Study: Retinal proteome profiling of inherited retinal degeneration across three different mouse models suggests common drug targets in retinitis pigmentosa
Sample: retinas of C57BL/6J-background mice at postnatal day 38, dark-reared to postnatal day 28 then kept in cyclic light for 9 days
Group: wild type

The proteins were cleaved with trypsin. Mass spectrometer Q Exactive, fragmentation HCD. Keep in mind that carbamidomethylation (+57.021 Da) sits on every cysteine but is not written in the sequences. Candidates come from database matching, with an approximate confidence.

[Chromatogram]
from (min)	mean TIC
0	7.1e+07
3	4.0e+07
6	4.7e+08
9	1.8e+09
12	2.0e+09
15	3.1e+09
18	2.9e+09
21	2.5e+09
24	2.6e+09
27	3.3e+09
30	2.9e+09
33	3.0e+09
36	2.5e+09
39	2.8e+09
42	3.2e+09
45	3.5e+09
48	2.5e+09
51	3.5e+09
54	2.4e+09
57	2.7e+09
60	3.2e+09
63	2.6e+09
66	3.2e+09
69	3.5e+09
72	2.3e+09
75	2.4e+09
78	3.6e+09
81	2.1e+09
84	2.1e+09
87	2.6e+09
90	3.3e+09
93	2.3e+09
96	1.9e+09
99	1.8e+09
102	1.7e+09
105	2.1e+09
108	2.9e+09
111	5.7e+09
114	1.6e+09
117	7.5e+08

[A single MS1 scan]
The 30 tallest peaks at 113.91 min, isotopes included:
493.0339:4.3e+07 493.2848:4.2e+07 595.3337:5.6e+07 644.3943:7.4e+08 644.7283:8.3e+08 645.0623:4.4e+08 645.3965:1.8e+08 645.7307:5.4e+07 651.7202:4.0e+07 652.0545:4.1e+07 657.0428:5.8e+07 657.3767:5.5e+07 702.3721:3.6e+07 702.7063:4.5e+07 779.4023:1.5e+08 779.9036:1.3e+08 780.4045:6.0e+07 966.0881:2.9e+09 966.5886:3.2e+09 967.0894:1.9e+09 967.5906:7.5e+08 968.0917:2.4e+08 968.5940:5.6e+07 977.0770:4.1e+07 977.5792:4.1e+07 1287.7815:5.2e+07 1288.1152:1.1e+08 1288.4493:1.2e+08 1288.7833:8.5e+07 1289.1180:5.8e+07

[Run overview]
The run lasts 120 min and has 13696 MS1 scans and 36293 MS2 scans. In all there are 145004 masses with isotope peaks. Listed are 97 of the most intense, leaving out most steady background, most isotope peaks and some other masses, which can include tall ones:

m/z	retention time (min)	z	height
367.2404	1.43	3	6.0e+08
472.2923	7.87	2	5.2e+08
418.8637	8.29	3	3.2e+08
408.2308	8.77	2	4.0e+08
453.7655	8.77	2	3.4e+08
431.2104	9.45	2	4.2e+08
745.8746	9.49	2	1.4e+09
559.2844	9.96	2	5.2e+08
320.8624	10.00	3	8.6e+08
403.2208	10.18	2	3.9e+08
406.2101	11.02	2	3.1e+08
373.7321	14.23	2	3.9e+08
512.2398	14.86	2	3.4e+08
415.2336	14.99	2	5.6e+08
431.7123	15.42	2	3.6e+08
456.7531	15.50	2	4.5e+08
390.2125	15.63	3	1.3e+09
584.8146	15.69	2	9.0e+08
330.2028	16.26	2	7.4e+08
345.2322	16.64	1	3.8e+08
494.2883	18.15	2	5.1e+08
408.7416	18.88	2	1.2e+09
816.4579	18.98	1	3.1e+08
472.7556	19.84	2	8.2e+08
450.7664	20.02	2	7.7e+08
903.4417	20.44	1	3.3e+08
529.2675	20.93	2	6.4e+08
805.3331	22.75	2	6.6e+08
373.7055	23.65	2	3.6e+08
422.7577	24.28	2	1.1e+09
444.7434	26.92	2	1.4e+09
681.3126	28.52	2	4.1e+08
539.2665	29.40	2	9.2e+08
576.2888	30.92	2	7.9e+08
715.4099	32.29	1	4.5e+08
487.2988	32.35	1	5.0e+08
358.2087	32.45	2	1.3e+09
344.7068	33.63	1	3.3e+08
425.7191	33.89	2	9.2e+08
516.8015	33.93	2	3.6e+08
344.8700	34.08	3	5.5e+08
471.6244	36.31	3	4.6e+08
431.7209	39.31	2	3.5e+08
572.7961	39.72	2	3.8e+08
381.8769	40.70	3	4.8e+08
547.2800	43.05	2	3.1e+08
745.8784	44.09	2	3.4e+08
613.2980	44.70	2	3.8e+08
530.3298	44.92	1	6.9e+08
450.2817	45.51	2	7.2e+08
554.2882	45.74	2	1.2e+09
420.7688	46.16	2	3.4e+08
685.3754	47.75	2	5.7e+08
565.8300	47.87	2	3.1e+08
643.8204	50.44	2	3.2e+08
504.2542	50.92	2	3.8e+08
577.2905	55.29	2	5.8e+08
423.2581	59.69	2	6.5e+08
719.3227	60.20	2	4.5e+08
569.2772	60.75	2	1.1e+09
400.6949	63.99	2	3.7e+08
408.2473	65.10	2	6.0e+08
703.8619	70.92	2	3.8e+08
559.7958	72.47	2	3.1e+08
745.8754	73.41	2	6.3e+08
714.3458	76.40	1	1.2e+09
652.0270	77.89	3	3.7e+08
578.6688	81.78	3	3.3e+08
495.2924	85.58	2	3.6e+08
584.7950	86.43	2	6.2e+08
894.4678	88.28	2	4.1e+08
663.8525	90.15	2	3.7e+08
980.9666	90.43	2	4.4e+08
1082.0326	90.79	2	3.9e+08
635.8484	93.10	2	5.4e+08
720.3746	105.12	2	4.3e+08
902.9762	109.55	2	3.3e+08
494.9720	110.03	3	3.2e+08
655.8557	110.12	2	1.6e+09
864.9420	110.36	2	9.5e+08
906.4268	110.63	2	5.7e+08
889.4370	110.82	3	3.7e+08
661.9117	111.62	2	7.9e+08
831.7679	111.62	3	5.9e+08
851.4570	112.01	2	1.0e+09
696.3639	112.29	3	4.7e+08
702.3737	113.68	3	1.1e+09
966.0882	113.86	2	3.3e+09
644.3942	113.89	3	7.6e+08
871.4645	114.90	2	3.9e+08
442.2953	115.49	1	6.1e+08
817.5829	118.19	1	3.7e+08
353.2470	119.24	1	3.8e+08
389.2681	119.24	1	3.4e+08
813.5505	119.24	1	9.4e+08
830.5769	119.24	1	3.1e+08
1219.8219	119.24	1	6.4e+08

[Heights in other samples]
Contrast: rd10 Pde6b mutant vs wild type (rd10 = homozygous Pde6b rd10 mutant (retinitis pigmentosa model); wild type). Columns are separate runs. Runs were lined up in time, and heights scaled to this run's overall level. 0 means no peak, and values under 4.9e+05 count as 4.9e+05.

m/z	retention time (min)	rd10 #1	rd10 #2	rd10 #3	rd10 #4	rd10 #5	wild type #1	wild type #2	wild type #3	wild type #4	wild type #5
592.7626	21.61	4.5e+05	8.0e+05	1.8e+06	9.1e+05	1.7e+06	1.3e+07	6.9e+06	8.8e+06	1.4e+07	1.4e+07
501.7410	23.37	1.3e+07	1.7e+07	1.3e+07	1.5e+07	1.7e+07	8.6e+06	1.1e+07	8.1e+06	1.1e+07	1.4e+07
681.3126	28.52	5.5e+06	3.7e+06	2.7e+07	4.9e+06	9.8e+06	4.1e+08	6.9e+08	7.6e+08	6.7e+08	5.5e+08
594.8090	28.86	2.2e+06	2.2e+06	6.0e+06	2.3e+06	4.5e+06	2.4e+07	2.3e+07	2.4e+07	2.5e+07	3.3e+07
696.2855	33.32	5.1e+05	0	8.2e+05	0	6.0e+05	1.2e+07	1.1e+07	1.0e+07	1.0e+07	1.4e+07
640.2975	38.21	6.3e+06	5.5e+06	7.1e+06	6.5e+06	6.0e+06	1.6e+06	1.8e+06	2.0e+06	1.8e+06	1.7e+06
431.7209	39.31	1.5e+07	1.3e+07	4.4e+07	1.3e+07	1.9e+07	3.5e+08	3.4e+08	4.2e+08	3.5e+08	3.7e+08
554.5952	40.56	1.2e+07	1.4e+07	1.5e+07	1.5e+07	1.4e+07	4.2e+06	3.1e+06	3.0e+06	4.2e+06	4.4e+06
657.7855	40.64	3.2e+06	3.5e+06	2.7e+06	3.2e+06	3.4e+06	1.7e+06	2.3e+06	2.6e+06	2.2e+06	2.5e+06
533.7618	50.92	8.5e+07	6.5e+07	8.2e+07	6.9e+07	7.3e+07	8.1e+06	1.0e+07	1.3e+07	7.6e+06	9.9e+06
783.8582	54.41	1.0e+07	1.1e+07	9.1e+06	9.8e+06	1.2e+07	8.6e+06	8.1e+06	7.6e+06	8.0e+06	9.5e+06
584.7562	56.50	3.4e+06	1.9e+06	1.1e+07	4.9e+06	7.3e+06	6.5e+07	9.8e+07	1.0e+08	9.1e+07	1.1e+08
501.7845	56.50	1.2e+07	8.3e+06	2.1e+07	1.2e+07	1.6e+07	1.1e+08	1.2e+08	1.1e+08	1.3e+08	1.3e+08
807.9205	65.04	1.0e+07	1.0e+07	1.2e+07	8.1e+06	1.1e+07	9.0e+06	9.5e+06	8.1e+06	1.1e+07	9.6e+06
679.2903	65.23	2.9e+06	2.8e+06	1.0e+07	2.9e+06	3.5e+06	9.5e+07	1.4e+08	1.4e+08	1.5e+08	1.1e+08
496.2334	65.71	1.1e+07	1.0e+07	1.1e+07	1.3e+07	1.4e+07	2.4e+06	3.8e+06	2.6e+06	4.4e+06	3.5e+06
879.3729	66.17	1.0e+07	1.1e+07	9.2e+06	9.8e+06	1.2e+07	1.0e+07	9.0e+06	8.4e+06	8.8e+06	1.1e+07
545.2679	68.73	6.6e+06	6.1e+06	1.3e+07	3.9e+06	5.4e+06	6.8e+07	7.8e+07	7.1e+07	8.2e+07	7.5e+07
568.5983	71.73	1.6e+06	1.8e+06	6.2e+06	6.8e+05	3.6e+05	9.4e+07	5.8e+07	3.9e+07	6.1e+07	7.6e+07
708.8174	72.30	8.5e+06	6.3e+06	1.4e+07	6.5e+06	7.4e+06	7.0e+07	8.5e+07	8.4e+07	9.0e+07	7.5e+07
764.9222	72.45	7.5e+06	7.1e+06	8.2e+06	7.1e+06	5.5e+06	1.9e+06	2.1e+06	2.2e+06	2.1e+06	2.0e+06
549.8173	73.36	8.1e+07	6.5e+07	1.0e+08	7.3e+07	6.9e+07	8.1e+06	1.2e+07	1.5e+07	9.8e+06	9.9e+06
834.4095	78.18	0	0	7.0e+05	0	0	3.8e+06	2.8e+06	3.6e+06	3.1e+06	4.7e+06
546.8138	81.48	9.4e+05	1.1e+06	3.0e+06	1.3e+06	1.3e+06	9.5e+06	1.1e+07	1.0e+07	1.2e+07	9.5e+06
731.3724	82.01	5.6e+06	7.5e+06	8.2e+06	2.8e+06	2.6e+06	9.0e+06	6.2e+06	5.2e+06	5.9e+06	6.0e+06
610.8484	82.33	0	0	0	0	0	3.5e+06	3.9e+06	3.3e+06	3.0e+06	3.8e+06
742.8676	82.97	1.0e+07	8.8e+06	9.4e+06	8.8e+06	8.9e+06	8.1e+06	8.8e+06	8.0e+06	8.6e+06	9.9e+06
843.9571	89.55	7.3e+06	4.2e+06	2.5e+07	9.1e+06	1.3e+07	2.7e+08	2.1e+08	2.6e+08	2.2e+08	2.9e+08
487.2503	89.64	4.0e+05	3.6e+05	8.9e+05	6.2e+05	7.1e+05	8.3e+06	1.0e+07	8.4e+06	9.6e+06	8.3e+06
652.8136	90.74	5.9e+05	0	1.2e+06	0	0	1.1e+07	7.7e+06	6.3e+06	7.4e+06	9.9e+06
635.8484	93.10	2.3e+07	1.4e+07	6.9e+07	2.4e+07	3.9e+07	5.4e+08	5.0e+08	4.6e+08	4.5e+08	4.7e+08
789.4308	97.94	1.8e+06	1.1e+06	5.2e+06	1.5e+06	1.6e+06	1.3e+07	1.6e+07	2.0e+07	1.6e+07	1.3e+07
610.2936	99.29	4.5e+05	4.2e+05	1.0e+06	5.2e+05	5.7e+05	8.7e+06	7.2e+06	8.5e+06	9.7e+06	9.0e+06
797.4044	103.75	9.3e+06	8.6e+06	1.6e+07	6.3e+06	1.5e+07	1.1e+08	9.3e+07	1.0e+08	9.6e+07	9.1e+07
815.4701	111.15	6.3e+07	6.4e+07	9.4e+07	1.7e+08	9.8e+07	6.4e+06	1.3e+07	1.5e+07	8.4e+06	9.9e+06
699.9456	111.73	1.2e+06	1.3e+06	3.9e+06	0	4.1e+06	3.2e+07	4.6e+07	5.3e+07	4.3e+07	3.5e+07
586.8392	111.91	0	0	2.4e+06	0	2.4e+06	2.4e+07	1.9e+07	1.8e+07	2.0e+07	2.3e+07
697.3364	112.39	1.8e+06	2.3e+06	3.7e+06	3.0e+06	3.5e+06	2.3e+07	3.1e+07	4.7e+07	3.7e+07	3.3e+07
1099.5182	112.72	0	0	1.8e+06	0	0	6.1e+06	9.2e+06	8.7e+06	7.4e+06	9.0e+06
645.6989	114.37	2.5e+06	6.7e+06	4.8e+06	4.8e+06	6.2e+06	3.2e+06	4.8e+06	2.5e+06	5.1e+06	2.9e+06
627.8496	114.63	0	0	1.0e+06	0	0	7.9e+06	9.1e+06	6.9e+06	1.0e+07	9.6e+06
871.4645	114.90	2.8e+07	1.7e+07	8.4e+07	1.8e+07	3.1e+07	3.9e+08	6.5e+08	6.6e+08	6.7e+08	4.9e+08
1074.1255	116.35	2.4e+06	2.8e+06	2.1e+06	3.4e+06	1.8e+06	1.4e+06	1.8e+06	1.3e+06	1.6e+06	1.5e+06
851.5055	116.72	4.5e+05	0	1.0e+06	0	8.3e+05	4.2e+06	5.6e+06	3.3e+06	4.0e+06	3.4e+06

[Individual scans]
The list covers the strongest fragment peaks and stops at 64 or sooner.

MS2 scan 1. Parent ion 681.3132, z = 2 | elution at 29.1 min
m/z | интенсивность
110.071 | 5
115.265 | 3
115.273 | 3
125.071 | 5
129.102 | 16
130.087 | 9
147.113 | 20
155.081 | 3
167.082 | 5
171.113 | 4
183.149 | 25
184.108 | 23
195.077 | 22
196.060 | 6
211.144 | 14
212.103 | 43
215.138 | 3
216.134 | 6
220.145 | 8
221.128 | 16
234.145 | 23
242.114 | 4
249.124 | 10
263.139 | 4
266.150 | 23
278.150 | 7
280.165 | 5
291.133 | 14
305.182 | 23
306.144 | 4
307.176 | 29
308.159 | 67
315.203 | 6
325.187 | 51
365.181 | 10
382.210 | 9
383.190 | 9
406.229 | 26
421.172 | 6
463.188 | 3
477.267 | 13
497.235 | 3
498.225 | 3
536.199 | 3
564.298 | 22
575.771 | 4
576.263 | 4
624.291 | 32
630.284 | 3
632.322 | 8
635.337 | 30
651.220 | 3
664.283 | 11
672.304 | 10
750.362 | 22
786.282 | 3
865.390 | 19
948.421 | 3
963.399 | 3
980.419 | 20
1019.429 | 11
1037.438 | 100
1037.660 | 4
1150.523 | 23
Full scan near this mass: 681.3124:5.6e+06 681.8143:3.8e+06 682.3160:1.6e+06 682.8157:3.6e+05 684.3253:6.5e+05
Peak identities: 1037.438 = y11 | 308.159 = b3-NH3 | 325.187 = b3 | 212.103 = b2 | 624.291 = y13 2+ | 635.337 = y7 | 307.176 = b3-H2O | 406.229 = y4 | 183.149 = internal PL-CO | 234.145 = y2 | 305.182 = y3 | 184.108 = a2 | 1150.523 = y12 | 750.362 = y8 | 564.298 = y6 | 195.077 = b2-NH3 | 980.419 = y10 | 147.113 = y1 | 865.390 = y9 | 129.102 = y1-H2O | 211.144 = internal PL | 477.267 = y5 | 1019.429 = y11-H2O | 365.181 = b4-NH3 | 672.304 = p-H2O 2+ | 383.190 = internal PLGD | 382.210 = b4 | 130.087 = y1-NH3 | 216.134 = y2-H2O | 171.113 = internal LG | 575.771 = y12 2+ | 963.399 = y10-NH3 | 497.235 = b5
Proposed sequence: NPLGDDDASATASK
Conf.: 0.99

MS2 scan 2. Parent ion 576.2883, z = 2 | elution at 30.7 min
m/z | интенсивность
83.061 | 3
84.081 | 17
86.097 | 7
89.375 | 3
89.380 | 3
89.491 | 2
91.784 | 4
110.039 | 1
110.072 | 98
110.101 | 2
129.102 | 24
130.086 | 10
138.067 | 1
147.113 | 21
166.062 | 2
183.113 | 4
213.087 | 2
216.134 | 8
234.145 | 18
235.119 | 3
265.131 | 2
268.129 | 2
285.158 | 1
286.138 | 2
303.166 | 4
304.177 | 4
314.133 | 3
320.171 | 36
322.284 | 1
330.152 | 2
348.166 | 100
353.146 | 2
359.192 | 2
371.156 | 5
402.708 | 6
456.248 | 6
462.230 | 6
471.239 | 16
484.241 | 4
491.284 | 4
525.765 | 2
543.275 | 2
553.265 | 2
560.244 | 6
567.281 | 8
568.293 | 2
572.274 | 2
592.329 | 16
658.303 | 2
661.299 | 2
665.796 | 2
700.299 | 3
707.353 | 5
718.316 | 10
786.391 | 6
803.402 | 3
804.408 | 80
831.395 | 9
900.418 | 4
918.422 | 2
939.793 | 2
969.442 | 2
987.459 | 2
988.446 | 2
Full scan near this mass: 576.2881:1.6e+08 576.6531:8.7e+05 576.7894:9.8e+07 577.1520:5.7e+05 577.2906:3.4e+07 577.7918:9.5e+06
Peak identities: 348.166 = b3 | 110.072 = Imm-H | 804.408 = y8 | 320.171 = a3 | 129.102 = y1-H2O | 147.113 = y1 | 234.145 = y2 | 84.081 = Imm-K-NH3 | 471.239 = y9 2+ | 592.329 = y6 | 718.316 = b7 | 130.086 = y1-NH3 | 831.395 = b8 | 567.281 = p-H2O 2+ | 216.134 = y2-H2O | 86.097 = Imm-L/I | 786.391 = y8-H2O | 462.230 = y9-H2O 2+ | 560.244 = b5 | 402.708 = y8 2+ | 707.353 = y7 | 371.156 = internal PDTG | 900.418 = b9-H2O | 484.241 = internal PDTGI | 183.113 = a2 | 303.166 = y3-H2O | 491.284 = y5 | 235.119 = internal HP | 314.133 = internal PDT | 700.299 = b7-H2O | 803.402 = a8 | 213.087 = internal PD | 918.422 = b9 | 988.446 = b10-NH3 | 987.459 = b10-H2O | 661.299 = b6 | 359.192 = internal TGIS | 330.152 = b3-H2O
Proposed sequence: (-17.03)-QVHPDTGISSK
Conf.: 0.99

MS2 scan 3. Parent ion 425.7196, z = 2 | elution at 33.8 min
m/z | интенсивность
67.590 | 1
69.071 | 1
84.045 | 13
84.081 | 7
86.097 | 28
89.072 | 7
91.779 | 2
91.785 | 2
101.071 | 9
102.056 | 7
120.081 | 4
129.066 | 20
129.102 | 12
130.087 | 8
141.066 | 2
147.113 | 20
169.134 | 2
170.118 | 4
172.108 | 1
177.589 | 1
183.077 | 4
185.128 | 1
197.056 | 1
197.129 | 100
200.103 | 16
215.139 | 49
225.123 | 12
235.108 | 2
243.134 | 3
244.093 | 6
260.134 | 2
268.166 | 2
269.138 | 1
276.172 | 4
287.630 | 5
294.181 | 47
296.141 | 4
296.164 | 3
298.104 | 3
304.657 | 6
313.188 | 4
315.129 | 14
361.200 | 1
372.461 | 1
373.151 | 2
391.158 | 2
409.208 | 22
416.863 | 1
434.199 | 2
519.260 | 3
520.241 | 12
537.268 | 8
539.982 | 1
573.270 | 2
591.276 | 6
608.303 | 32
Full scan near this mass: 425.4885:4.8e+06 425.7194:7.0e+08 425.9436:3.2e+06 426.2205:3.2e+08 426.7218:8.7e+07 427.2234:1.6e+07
Peak identities: 215.139 = a2 | 294.181 = y2 | 608.303 = y5 | 86.097 = Imm-L/I | 409.208 = y3 | 147.113 = y1 | 200.103 = internal AQ | 315.129 = internal AQD | 84.045 = Imm-E-H2O | 225.123 = b2-H2O | 520.241 = y4-NH3 | 129.102 = y1-H2O | 101.071 = Imm-Q | 537.268 = y4 | 130.087 = y1-NH3 | 102.056 = a1 | 84.081 = Imm-K-NH3 | 244.093 = internal QD | 304.657 = y5 2+ | 591.276 = y5-NH3 | 120.081 = Imm-F | 296.141 = y5-NH3 2+ | 276.172 = y2-H2O | 313.188 = internal IAQ | 243.134 = b2 | 296.164 = b3-H2O | 519.260 = y4-H2O | 391.158 = internal QDF | 260.134 = y4-H2O 2+ | 361.200 = y6 2+ | 269.138 = y4 2+ | 185.128 = internal IA | 172.108 = internal AQ-CO
Proposed sequence: EIAQDFK
Conf.: 0.99

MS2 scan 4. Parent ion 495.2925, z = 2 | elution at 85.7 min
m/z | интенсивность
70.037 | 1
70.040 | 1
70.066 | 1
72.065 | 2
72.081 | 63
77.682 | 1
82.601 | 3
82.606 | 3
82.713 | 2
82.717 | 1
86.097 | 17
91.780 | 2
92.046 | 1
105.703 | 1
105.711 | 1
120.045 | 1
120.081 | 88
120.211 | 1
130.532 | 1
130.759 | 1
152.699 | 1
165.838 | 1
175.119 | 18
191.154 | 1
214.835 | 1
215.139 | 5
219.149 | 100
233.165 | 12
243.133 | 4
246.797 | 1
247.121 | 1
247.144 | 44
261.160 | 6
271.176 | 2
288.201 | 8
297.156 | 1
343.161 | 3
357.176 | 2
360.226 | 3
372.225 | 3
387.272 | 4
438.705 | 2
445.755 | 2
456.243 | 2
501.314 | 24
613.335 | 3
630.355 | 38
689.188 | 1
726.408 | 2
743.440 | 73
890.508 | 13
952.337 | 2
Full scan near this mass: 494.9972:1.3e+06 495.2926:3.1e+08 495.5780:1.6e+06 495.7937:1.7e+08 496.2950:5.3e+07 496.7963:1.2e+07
Peak identities: 219.149 = a2 | 120.081 = Imm-F | 743.440 = y6 | 72.081 = Imm-V | 247.144 = b2 | 630.355 = y5 | 501.314 = y4 | 175.119 = y1 | 86.097 = Imm-L/I | 890.508 = y7 | 233.165 = internal FL-CO | 288.201 = y2 | 261.160 = internal FL | 215.139 = internal LE-CO | 243.133 = internal LE | 387.272 = y3 | 360.226 = b3 | 372.225 = y6 2+ | 343.161 = internal ENV | 613.335 = y5-NH3 | 456.243 = internal LENV | 726.408 = y6-NH3 | 271.176 = y2-NH3 | 357.176 = internal LEN | 445.755 = y7 2+
Proposed sequence: VFLENVIR
Conf.: 0.99

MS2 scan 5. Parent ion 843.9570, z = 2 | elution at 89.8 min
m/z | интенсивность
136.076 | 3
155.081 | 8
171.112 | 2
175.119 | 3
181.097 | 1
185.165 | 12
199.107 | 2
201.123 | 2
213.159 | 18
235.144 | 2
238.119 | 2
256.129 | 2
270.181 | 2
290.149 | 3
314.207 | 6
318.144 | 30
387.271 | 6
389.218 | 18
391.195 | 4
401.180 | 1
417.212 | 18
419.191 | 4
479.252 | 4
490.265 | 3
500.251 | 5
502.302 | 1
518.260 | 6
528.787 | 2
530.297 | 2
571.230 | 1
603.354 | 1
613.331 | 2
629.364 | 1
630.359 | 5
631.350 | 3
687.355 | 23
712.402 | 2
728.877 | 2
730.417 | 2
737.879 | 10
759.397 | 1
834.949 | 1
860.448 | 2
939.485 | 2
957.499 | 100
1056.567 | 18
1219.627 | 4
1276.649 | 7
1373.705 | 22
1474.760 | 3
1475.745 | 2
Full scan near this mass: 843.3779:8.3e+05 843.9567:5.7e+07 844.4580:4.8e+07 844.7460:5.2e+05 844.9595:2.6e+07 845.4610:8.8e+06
Peak identities: 957.499 = y8 | 318.144 = internal PGY | 687.355 = y12 2+ | 1373.705 = y12 | 213.159 = b2 | 1056.567 = y9 | 417.212 = internal PGYV | 185.165 = a2 | 737.879 = y13 2+ | 155.081 = internal PG | 1276.649 = y11 | 314.207 = b3 | 387.271 = y3 | 630.359 = y5 | 419.191 = internal TPGY | 479.252 = y8 2+ | 1219.627 = y10 | 136.076 = Imm-Y | 631.350 = b6 | 1474.760 = y13 | 175.119 = y1 | 939.485 = y8-H2O | 201.123 = internal VT | 730.417 = b7 | 256.129 = internal TPG | 613.331 = b6-H2O | 860.448 = y7 | 199.107 = internal TP | 528.787 = y9 2+ | 171.112 = internal TP-CO | 728.877 = y13-H2O 2+ | 712.402 = b7-H2O | 238.119 = internal TPG-H2O | 759.397 = y6 | 834.949 = p-H2O 2+ | 181.097 = internal TP-H2O | 502.302 = y4
Proposed sequence: LVTPGYVPTEQDVLR
Conf.: 0.99

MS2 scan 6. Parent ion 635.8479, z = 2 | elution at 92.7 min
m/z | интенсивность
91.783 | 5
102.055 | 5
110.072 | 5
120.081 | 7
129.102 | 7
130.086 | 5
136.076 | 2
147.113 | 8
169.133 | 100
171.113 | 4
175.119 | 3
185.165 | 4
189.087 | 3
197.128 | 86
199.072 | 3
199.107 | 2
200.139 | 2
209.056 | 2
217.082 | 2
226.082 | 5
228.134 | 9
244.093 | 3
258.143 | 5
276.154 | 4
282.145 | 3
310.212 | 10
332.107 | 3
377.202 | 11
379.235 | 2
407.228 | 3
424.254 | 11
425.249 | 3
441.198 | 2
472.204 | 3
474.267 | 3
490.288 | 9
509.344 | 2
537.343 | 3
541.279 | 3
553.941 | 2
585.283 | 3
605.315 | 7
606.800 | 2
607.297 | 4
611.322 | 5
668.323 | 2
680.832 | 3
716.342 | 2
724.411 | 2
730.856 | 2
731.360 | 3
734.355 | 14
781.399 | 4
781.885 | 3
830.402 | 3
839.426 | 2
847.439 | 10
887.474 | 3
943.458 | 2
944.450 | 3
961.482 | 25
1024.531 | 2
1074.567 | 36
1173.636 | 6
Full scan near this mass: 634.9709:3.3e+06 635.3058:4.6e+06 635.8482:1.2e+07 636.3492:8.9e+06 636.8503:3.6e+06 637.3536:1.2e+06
Peak identities: 169.133 = a2 | 197.128 = b2 | 1074.567 = y9 | 961.482 = y8 | 734.355 = y6 | 377.202 = y3 | 424.254 = b4 | 310.212 = b3 | 847.439 = y7 | 228.134 = internal IN | 490.288 = y4 | 147.113 = y1 | 129.102 = y1-H2O | 605.315 = y5 | 1173.636 = y10 | 102.055 = Imm-E | 130.086 = y1-NH3 | 258.143 = y2-H2O | 276.154 = y2 | 407.228 = b4-NH3 | 537.343 = b5 | 472.204 = internal NIED | 944.450 = y8-NH3 | 200.139 = internal IN-CO | 509.344 = a5 | 716.342 = y6-H2O
Proposed sequence: PVINIEDLTEK
Conf.: 0.99
Likely co-fragmented peptide: ENPTTFMGHYLHEVAR [z=3] - 175.119 = y1 | 244.093 = b2 | 474.267 = y4 | 611.322 = y5 | 724.411 = y6 | 887.474 = y7 | 1024.531 = y8

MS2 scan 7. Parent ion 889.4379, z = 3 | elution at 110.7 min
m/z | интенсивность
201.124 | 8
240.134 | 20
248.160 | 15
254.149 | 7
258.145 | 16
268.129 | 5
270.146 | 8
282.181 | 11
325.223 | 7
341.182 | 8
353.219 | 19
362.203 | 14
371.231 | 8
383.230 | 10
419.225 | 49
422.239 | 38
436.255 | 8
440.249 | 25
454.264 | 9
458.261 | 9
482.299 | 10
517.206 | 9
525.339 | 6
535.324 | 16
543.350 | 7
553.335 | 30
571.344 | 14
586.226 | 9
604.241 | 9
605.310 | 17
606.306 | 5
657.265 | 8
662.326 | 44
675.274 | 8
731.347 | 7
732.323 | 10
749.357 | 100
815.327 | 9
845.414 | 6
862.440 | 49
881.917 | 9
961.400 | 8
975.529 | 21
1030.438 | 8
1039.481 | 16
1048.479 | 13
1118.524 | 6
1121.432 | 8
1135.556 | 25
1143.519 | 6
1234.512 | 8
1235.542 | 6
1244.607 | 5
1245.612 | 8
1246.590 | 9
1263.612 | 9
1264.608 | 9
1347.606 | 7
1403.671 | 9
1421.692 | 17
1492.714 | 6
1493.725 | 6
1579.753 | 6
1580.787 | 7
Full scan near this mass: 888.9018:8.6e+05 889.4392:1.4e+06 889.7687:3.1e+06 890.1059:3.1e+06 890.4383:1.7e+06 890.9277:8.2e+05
Peak identities: 749.357 = y7 | 862.440 = y8 | 419.225 = y4 | 662.326 = y6 | 553.335 = b6-H2O | 1135.556 = y10 | 440.249 = b5-H2O | 975.529 = y9 | 240.134 = b3-H2O | 353.219 = b4-H2O | 1421.692 = y13 | 605.310 = y5 | 258.145 = b3 | 1039.481 = y20-H2O 2+ | 248.160 = y2 | 571.344 = b6 | 362.203 = y3 | 1048.479 = y20 2+ | 458.261 = b5 | 604.241 = internal PTSCAS | 1264.608 = y11 isotope | 517.206 = internal PTSCA | 1246.590 = y11-NH3 | 1263.612 = y11 | 1403.671 = b15 | 201.124 = internal SI | 371.231 = b4 | 1245.612 = b13 | 543.350 = a6 | 731.347 = y7-H2O | 1493.725 = y14 isotope | 1492.714 = y14 | 845.414 = y8-NH3 | 1118.524 = y10-NH3 | 1579.753 = y15
Proposed sequence: VASISLPTSCASAGTQCLISGWGNTK
Conf.: 0.99

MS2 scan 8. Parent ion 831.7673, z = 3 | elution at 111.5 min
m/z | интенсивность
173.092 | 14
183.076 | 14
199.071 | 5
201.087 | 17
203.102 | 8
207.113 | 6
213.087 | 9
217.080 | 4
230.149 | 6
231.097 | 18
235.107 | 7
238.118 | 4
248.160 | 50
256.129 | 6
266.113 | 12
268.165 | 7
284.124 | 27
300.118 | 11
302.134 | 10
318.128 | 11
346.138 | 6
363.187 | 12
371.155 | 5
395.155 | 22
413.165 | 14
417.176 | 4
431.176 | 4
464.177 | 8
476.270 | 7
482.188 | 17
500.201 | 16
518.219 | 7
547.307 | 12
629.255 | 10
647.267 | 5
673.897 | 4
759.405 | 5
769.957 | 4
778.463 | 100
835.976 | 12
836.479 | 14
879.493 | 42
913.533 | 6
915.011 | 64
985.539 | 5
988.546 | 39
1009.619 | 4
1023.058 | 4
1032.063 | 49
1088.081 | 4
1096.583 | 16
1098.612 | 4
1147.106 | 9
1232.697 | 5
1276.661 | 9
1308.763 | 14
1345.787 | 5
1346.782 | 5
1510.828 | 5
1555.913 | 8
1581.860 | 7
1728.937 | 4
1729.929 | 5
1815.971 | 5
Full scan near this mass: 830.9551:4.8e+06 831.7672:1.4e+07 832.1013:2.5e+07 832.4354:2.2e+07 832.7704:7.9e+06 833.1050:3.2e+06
Peak identities: 778.463 = y14 2+ | 915.011 = y17 2+ | 248.160 = y2 | 1032.063 = y19 2+ | 879.493 = y16 2+ | 988.546 = y18 2+ | 284.124 = b3-H2O | 231.097 = internal TE | 201.087 = b2 | 500.201 = b5-H2O | 1096.583 = y20 2+ | 836.479 = y15 2+ isotope | 183.076 = b2-H2O | 173.092 = a2 | 413.165 = b4-H2O | 363.187 = y3 | 835.976 = y15 2+ | 547.307 = y5 | 318.128 = internal TES | 300.118 = internal SDP | 302.134 = b3 | 213.087 = internal DP | 1147.106 = y21 2+ | 203.102 = internal TE-CO | 1555.913 = y14 | 476.270 = y4 | 268.165 = internal PVA | 235.107 = internal SF | 207.113 = internal SF-CO | 913.533 = y9 | 230.149 = y2-H2O | 1232.697 = y11 | 1346.782 = y12 isotope | 199.071 = internal ES-H2O | 371.155 = internal ASDP | 647.267 = b6-H2O | 1345.787 = y12 | 431.176 = b4 | 217.080 = internal ES | 1023.058 = y19-H2O 2+
Proposed sequence: EATESFASDPILYRPVAVALDTK
Conf.: 0.99

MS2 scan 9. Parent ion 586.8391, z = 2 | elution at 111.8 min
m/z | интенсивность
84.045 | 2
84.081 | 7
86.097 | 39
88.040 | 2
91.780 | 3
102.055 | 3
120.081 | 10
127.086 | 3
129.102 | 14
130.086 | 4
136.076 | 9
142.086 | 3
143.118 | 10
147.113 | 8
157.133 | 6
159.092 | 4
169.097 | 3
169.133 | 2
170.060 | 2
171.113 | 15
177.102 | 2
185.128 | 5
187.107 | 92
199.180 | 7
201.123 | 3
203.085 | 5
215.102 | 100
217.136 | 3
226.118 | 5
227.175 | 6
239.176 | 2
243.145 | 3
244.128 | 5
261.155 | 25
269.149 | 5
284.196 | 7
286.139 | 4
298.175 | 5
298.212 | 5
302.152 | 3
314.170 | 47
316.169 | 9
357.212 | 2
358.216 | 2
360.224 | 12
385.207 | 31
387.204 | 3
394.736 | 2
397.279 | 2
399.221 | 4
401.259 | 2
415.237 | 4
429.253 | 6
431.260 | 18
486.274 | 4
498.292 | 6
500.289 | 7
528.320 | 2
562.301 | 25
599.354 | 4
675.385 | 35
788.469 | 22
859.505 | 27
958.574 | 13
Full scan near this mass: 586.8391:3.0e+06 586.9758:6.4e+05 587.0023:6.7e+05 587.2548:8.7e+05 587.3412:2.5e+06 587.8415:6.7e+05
Peak identities: 215.102 = b2 | 187.107 = a2 | 314.170 = b3 | 86.097 = Imm-L/I | 675.385 = y6 | 385.207 = b4 | 859.505 = y8 | 261.155 = y2 | 562.301 = y5 | 788.469 = y7 | 431.260 = y4 | 171.113 = internal VA | 129.102 = y1-H2O | 958.574 = y9 | 360.224 = y3 | 143.118 = internal VA-CO | 316.169 = internal IMA | 147.113 = y1 | 284.196 = internal VAI | 199.180 = internal II-CO | 84.081 = Imm-K-NH3 | 498.292 = b5 | 227.175 = internal II | 429.253 = internal AIIM | 157.133 = internal AI-CO | 244.128 = y2-NH3 | 298.212 = internal AII | 185.128 = internal AI | 203.085 = internal MA | 415.237 = internal IMAV | 130.086 = y1-NH3 | 302.152 = internal MAV | 243.145 = y2-H2O | 358.216 = internal IIM | 394.736 = y7 2+ | 397.279 = internal VAII | 88.040 = a1 | 357.212 = a4
Proposed sequence: DVVAIIMAVNK
Conf.: 0.99

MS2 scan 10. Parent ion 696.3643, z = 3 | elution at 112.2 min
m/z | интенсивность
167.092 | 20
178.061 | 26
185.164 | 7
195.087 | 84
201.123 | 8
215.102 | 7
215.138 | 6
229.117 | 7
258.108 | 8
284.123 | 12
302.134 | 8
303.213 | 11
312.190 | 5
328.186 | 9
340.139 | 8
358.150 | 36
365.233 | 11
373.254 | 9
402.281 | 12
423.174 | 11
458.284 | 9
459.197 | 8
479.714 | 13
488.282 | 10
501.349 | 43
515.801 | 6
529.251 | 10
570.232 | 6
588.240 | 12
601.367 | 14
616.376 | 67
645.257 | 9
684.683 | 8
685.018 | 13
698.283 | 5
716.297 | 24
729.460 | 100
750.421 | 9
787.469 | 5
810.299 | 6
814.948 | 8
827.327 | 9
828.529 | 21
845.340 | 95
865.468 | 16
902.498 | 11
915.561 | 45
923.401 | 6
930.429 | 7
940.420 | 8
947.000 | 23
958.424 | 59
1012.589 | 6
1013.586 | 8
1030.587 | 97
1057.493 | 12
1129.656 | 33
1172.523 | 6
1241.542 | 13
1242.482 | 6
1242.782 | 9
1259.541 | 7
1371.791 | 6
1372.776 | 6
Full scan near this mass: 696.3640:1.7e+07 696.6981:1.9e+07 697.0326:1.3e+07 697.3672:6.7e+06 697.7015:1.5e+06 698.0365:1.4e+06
Peak identities: 729.460 = y6 | 1030.587 = y9 | 845.340 = b8 | 195.087 = b2 | 616.376 = y5 | 958.424 = b9 | 915.561 = y8 | 501.349 = y4 | 358.150 = b3 | 1129.656 = y10 | 716.297 = b7 | 947.000 = y17 2+ | 828.529 = y7 | 167.092 = a2 | 865.468 = y16 2+ | 1241.542 = b12-H2O | 479.714 = b9 2+ | 1057.493 = b10 | 588.240 = b5 | 284.123 = internal VDS-H2O | 402.281 = y3 | 423.174 = b8 2+ | 303.213 = y2 | 365.233 = y6 2+ | 529.251 = b10 2+ | 750.421 = y14 2+ | 328.186 = internal LVD | 827.327 = b8-H2O | 458.284 = y8 2+ | 645.257 = b6 | 459.197 = b4 | 940.420 = b9-H2O | 302.134 = internal VDS | 814.948 = y15 2+ | 201.123 = internal LD-CO | 258.108 = internal EGA | 340.139 = b3-H2O | 1259.541 = b12 | 229.117 = internal LD | 215.102 = internal VD | 930.429 = a9 | 515.801 = y9 2+ | 1172.523 = b11 | 570.232 = b5-H2O | 1371.791 = y12 | 698.283 = b7-H2O
Proposed sequence: GHYTEGAELVDSVLDVVRK
Conf.: 0.99

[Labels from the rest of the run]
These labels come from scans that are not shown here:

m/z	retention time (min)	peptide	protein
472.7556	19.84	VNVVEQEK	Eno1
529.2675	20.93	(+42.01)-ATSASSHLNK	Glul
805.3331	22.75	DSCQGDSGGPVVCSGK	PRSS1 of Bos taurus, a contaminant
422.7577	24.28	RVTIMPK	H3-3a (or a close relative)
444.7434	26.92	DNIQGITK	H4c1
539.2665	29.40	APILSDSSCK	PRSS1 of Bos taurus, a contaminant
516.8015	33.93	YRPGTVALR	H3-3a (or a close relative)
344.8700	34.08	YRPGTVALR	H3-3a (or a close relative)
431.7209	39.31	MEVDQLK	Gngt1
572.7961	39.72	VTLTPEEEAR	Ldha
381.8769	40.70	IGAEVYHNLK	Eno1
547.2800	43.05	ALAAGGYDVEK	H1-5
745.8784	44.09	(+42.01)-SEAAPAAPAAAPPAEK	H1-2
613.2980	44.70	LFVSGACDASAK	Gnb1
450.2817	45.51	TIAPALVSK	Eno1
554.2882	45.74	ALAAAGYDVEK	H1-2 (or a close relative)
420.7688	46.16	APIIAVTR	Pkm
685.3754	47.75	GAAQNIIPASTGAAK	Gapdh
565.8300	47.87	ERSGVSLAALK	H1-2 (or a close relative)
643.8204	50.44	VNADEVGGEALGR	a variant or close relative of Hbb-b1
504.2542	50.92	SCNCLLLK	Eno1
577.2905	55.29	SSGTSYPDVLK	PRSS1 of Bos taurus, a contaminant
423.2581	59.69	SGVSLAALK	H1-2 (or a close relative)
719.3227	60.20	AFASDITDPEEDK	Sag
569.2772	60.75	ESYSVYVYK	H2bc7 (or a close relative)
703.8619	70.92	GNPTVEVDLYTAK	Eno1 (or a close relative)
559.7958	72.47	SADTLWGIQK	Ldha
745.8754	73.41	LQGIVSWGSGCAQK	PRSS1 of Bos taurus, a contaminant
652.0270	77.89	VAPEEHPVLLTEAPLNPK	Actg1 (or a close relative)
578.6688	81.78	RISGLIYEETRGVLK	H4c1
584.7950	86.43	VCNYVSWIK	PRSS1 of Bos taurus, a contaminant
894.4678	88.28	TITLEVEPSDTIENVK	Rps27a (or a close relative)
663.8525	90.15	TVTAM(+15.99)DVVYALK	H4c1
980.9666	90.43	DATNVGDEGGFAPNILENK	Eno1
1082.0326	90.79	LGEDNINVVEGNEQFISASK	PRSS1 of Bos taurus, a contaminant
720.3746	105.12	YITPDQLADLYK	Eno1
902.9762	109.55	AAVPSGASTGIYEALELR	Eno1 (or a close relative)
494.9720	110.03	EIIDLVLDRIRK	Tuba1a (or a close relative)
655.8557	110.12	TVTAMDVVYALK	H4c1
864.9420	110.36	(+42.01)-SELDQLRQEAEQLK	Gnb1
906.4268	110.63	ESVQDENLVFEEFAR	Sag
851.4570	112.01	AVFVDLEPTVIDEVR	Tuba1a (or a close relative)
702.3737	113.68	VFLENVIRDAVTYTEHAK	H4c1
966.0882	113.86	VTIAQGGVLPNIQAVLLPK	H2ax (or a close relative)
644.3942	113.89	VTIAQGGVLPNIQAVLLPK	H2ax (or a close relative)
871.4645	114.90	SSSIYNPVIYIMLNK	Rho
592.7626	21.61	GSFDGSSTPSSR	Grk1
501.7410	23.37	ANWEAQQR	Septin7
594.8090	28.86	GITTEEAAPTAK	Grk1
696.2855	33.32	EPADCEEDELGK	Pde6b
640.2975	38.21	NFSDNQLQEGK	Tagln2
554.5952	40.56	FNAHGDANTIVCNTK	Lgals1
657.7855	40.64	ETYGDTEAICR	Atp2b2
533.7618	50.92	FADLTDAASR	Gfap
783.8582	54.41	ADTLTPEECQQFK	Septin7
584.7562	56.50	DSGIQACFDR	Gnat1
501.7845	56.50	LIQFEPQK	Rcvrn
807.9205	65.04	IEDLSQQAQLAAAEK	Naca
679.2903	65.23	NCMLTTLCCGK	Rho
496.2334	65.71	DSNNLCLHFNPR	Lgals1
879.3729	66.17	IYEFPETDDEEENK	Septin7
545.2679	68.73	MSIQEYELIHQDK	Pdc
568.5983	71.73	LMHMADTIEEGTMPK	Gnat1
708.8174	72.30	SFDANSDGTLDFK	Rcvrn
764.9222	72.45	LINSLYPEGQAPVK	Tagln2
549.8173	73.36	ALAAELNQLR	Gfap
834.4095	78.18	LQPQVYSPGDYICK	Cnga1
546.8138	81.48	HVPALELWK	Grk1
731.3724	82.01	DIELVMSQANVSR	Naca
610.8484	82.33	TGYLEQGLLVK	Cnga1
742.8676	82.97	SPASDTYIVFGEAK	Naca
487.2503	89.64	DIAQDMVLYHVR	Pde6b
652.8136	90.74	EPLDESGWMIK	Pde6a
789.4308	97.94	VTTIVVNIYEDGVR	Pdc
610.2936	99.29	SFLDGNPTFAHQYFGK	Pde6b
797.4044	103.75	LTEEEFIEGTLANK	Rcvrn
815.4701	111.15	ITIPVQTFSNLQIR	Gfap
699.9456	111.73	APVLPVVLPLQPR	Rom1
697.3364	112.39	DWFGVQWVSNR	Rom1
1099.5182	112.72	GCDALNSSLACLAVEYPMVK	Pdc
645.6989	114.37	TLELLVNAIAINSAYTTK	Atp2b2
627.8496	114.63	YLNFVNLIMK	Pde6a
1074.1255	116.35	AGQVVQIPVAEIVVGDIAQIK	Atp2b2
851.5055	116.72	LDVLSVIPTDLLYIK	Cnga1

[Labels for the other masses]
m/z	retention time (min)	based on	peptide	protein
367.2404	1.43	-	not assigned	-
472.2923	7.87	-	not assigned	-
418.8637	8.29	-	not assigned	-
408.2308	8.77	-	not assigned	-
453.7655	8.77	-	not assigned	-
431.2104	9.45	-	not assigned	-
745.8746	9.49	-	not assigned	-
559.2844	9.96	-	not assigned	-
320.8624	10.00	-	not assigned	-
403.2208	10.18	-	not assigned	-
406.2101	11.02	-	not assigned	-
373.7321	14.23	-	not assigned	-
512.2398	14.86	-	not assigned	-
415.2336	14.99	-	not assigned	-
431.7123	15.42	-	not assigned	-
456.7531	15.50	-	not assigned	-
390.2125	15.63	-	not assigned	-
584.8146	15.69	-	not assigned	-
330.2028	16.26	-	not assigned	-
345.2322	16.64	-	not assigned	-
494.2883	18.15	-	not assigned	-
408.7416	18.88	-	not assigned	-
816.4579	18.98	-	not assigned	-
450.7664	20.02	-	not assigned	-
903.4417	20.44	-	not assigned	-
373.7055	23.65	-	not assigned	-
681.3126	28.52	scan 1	NPLGDDDASATASK	Rho
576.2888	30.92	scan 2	(-17.03)-QVHPDTGISSK	H2bc7 (or a close relative)
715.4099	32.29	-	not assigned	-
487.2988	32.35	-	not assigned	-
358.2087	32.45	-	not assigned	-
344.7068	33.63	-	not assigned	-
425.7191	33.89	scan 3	EIAQDFK	H3-3a (or a close relative)
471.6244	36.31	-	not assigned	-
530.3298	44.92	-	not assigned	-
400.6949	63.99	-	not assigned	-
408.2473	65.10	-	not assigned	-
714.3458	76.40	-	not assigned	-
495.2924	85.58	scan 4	VFLENVIR	H4c1
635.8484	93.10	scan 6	PVINIEDLTEK	Gngt1
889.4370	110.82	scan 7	VASISLPTSCASAGTQCLISGWGNTK	PRSS1 of Bos taurus, a contaminant
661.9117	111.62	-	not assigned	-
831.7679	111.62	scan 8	EATESFASDPILYRPVAVALDTK	Pkm
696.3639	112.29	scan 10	GHYTEGAELVDSVLDVVRK	Tubb4b (or a close relative)
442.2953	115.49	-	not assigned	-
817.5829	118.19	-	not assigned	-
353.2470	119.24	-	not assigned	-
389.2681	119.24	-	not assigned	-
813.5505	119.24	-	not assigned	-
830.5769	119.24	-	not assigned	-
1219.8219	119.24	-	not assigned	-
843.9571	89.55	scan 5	LVTPGYVPTEQDVLR	Gnat1
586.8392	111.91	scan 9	DVVAIIMAVNK	Pde6a

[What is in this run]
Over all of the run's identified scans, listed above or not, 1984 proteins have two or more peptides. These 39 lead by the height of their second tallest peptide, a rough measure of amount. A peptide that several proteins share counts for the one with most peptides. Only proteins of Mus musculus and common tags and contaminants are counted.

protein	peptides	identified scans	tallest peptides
Histone H2AX (H2ax, P27661) (or a close relative)	20	101	3.3e+09 2.1e+09 9.9e+08
Histone H4 (H4c1, P62806)	17	129	1.6e+09 1.4e+09 1.1e+09
Histone H2B type 1-F/J/L (H2bc7, P10853) (or a close relative)	16	71	2.4e+09 1.4e+09 1.1e+09
Histone H1.2 (H1-2, P15864)	8	36	1.2e+09 1.0e+09 6.5e+08
Histone H3.3 (H3-3a, P84244) (or a close relative)	17	60	1.1e+09 9.2e+08 9.2e+08
Alpha-enolase (Eno1, P17182)	44	266	8.2e+08 7.2e+08 5.3e+08
Serine protease 1 (PRSS1, P00760, Bos taurus), a common contaminant	37	194	9.2e+08 6.6e+08 6.3e+08
Glyceraldehyde-3-phosphate dehydrogenase (Gapdh, P16858)	40	240	5.7e+08 4.5e+08 2.6e+08
S-arrestin (Sag, P20443)	30	143	5.7e+08 4.5e+08 2.8e+08
Rhodopsin (Rho, P15409)	10	31	4.1e+08 3.9e+08 1.3e+08
Pyruvate kinase PKM (Pkm, P52480)	48	183	5.9e+08 3.8e+08 3.4e+08
Guanine nucleotide-binding protein G(I)/G(S)/G(T) subunit beta-1 (Gnb1, P62874)	26	76	9.5e+08 3.8e+08 2.8e+08
Actin, cytoplasmic 2 (Actg1, P63260)	30	139	3.7e+08 3.5e+08 1.9e+08
Guanine nucleotide-binding protein G(T) subunit gamma-T1 (Gngt1, Q61012)	5	23	5.4e+08 3.5e+08 2.2e+08
Tubulin alpha-1A chain (Tuba1a, P68369) (or a close relative)	33	141	1.0e+09 3.2e+08 3.2e+08
L-lactate dehydrogenase A chain (Ldha, P06151)	27	103	3.8e+08 3.1e+08 2.9e+08
Histone H1.5 (H1-5, P43276)	6	23	3.2e+08 3.1e+08 1.0e+08
Histone H1.4 (H1-4, P43274)	2	13	6.6e+08 3.1e+08
Tubulin beta-4B chain (Tubb4b, P68372)	38	206	4.7e+08 2.9e+08 2.7e+08
Creatine kinase B-type (Ckb, Q04447)	24	125	3.1e+08 2.8e+08 2.2e+08
Phosphoglycerate kinase 1 (Pgk1, P09411)	29	129	2.7e+08 2.7e+08 1.5e+08
Guanine nucleotide-binding protein G(t) subunit alpha-1 (Gnat1, P20612)	23	95	3.0e+08 2.7e+08 1.5e+08
Phosphoglycerate mutase 1 (Pgam1, Q9DBJ1)	16	70	4.2e+08 2.5e+08 1.6e+08
Hemoglobin subunit alpha (Hba, P01942)	12	48	2.6e+08 2.5e+08 1.5e+08
Hemoglobin subunit beta-1 (Hbb-b1, P02088)	11	66	3.2e+08 2.1e+08 2.0e+08
Ubiquitin-ribosomal protein eS31 fusion protein (Rps27a, P62983)	8	62	4.1e+08 2.1e+08 1.5e+08
Glutamine synthetase (Glul, P15105)	25	97	6.4e+08 2.0e+08 1.7e+08
Triosephosphate isomerase (Tpi1, P17751)	21	62	4.2e+08 1.9e+08 1.3e+08
Calmodulin-1 (Calm1, P0DP26)	6	20	2.2e+08 1.8e+08 1.0e+08
ATP synthase F(1) complex catalytic subunit beta, mitochondrial (Atp5f1b, P56480)	26	111	2.0e+08 1.7e+08 1.4e+08
Fructose-bisphosphate aldolase A (Aldoa, P05064)	24	99	2.4e+08 1.6e+08 1.5e+08
Peptidyl-prolyl cis-trans isomerase A (Ppia, P17742)	13	50	2.2e+08 1.6e+08 1.6e+08
Heat shock protein HSP 90-alpha (Hsp90aa1, P07901)	40	113	1.5e+08 1.5e+08 1.3e+08
ATP synthase F(1) complex subunit alpha, mitochondrial (Atp5f1a, Q03265)	34	99	1.5e+08 1.5e+08 1.4e+08
Malate dehydrogenase, mitochondrial (Mdh2, P08249)	19	52	1.5e+08 1.5e+08 1.4e+08
Carbonic anhydrase 2 (Ca2, P00920)	14	49	2.1e+08 1.5e+08 1.1e+08
Beta-synuclein (Sncb, Q91ZZ3)	5	13	1.6e+08 1.5e+08 1.5e+08
Sodium/potassium-transporting ATPase subunit alpha-3 (Atp1a3, Q6PIC6)	50	152	1.4e+08 1.4e+08 1.3e+08
Heat shock cognate 71 kDa protein (Hspa8, P63017)	33	116	1.3e+08 1.3e+08 1.2e+08

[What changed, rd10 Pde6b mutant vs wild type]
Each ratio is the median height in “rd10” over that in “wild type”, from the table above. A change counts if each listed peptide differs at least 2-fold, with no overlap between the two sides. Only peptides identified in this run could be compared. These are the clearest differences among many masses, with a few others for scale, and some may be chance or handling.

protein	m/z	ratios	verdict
Glial fibrillary acidic protein (Gfap, P03995)	549.8173, 533.7618, 815.4701	7.4, 7.4, 9.5	more in rd10
Transgelin-2 (Tagln2, Q9WVA4)	764.9222, 640.2975	3.4, 3.5	more in rd10
Galectin-1 (Lgals1, P16045)	554.5952, 496.2334	3.3, 3.1	more in rd10
Plasma membrane calcium-transporting ATPase 2 (Atp2b2, Q9R0K7)	645.6989, 657.7855, 1074.1255	1.5, 1.4, 1.6	not clearly different
Septin-7 (Septin7, O55131)	879.3729, 783.8582, 501.7410	1.1, 1.2, 1.4	not clearly different
Nascent polypeptide-associated complex subunit alpha, muscle-specific form (Naca, P70670)	807.9205, 731.3724, 742.8676	1.1, 0.93, 1	not clearly different
Cyclic nucleotide-gated channel alpha-1 (Cnga1, P29974)	851.5055, 834.4095, 610.8484	under 0.12, under 0.14, under 0.14	less in rd10
Recoverin (Rcvrn, P34057)	501.7845, 797.4044, 708.8174	0.1, 0.097, 0.088	less in rd10
Rhodopsin kinase GRK1 (Grk1, Q9WVL4)	594.8090, 592.7626, 546.8138	0.096, 0.07, 0.13	less in rd10
Phosducin (Pdc, Q9QW08)	545.2679, 789.4308, 1099.5182	0.081, 0.1, under 0.056	less in rd10
Rod outer segment membrane protein 1 (Rom1, P32958)	699.9456, 697.3364	0.03, 0.091	less in rd10
Rod cGMP-specific 3',5'-cyclic phosphodiesterase subunit beta (Pde6b, P23440)	696.2855, 610.2936, 487.2503	0.046, 0.06, 0.074	less in rd10
Rod cGMP-specific 3',5'-cyclic phosphodiesterase subunit alpha (Pde6a, P27664)	586.8392, 652.8136, 627.8496	under 0.025, under 0.064, under 0.054	less in rd10
Guanine nucleotide-binding protein G(T) subunit gamma-T1 (Gngt1, Q61012)	635.8484, 431.7209	0.051, 0.043	less in rd10
Guanine nucleotide-binding protein G(t) subunit alpha-1 (Gnat1, P20612)	843.9571, 568.5983, 584.7562	0.035, 0.026, 0.05	less in rd10
Rhodopsin (Rho, P15409)	681.3126, 871.4645, 679.2903	0.0082, 0.043, 0.021	less in rd10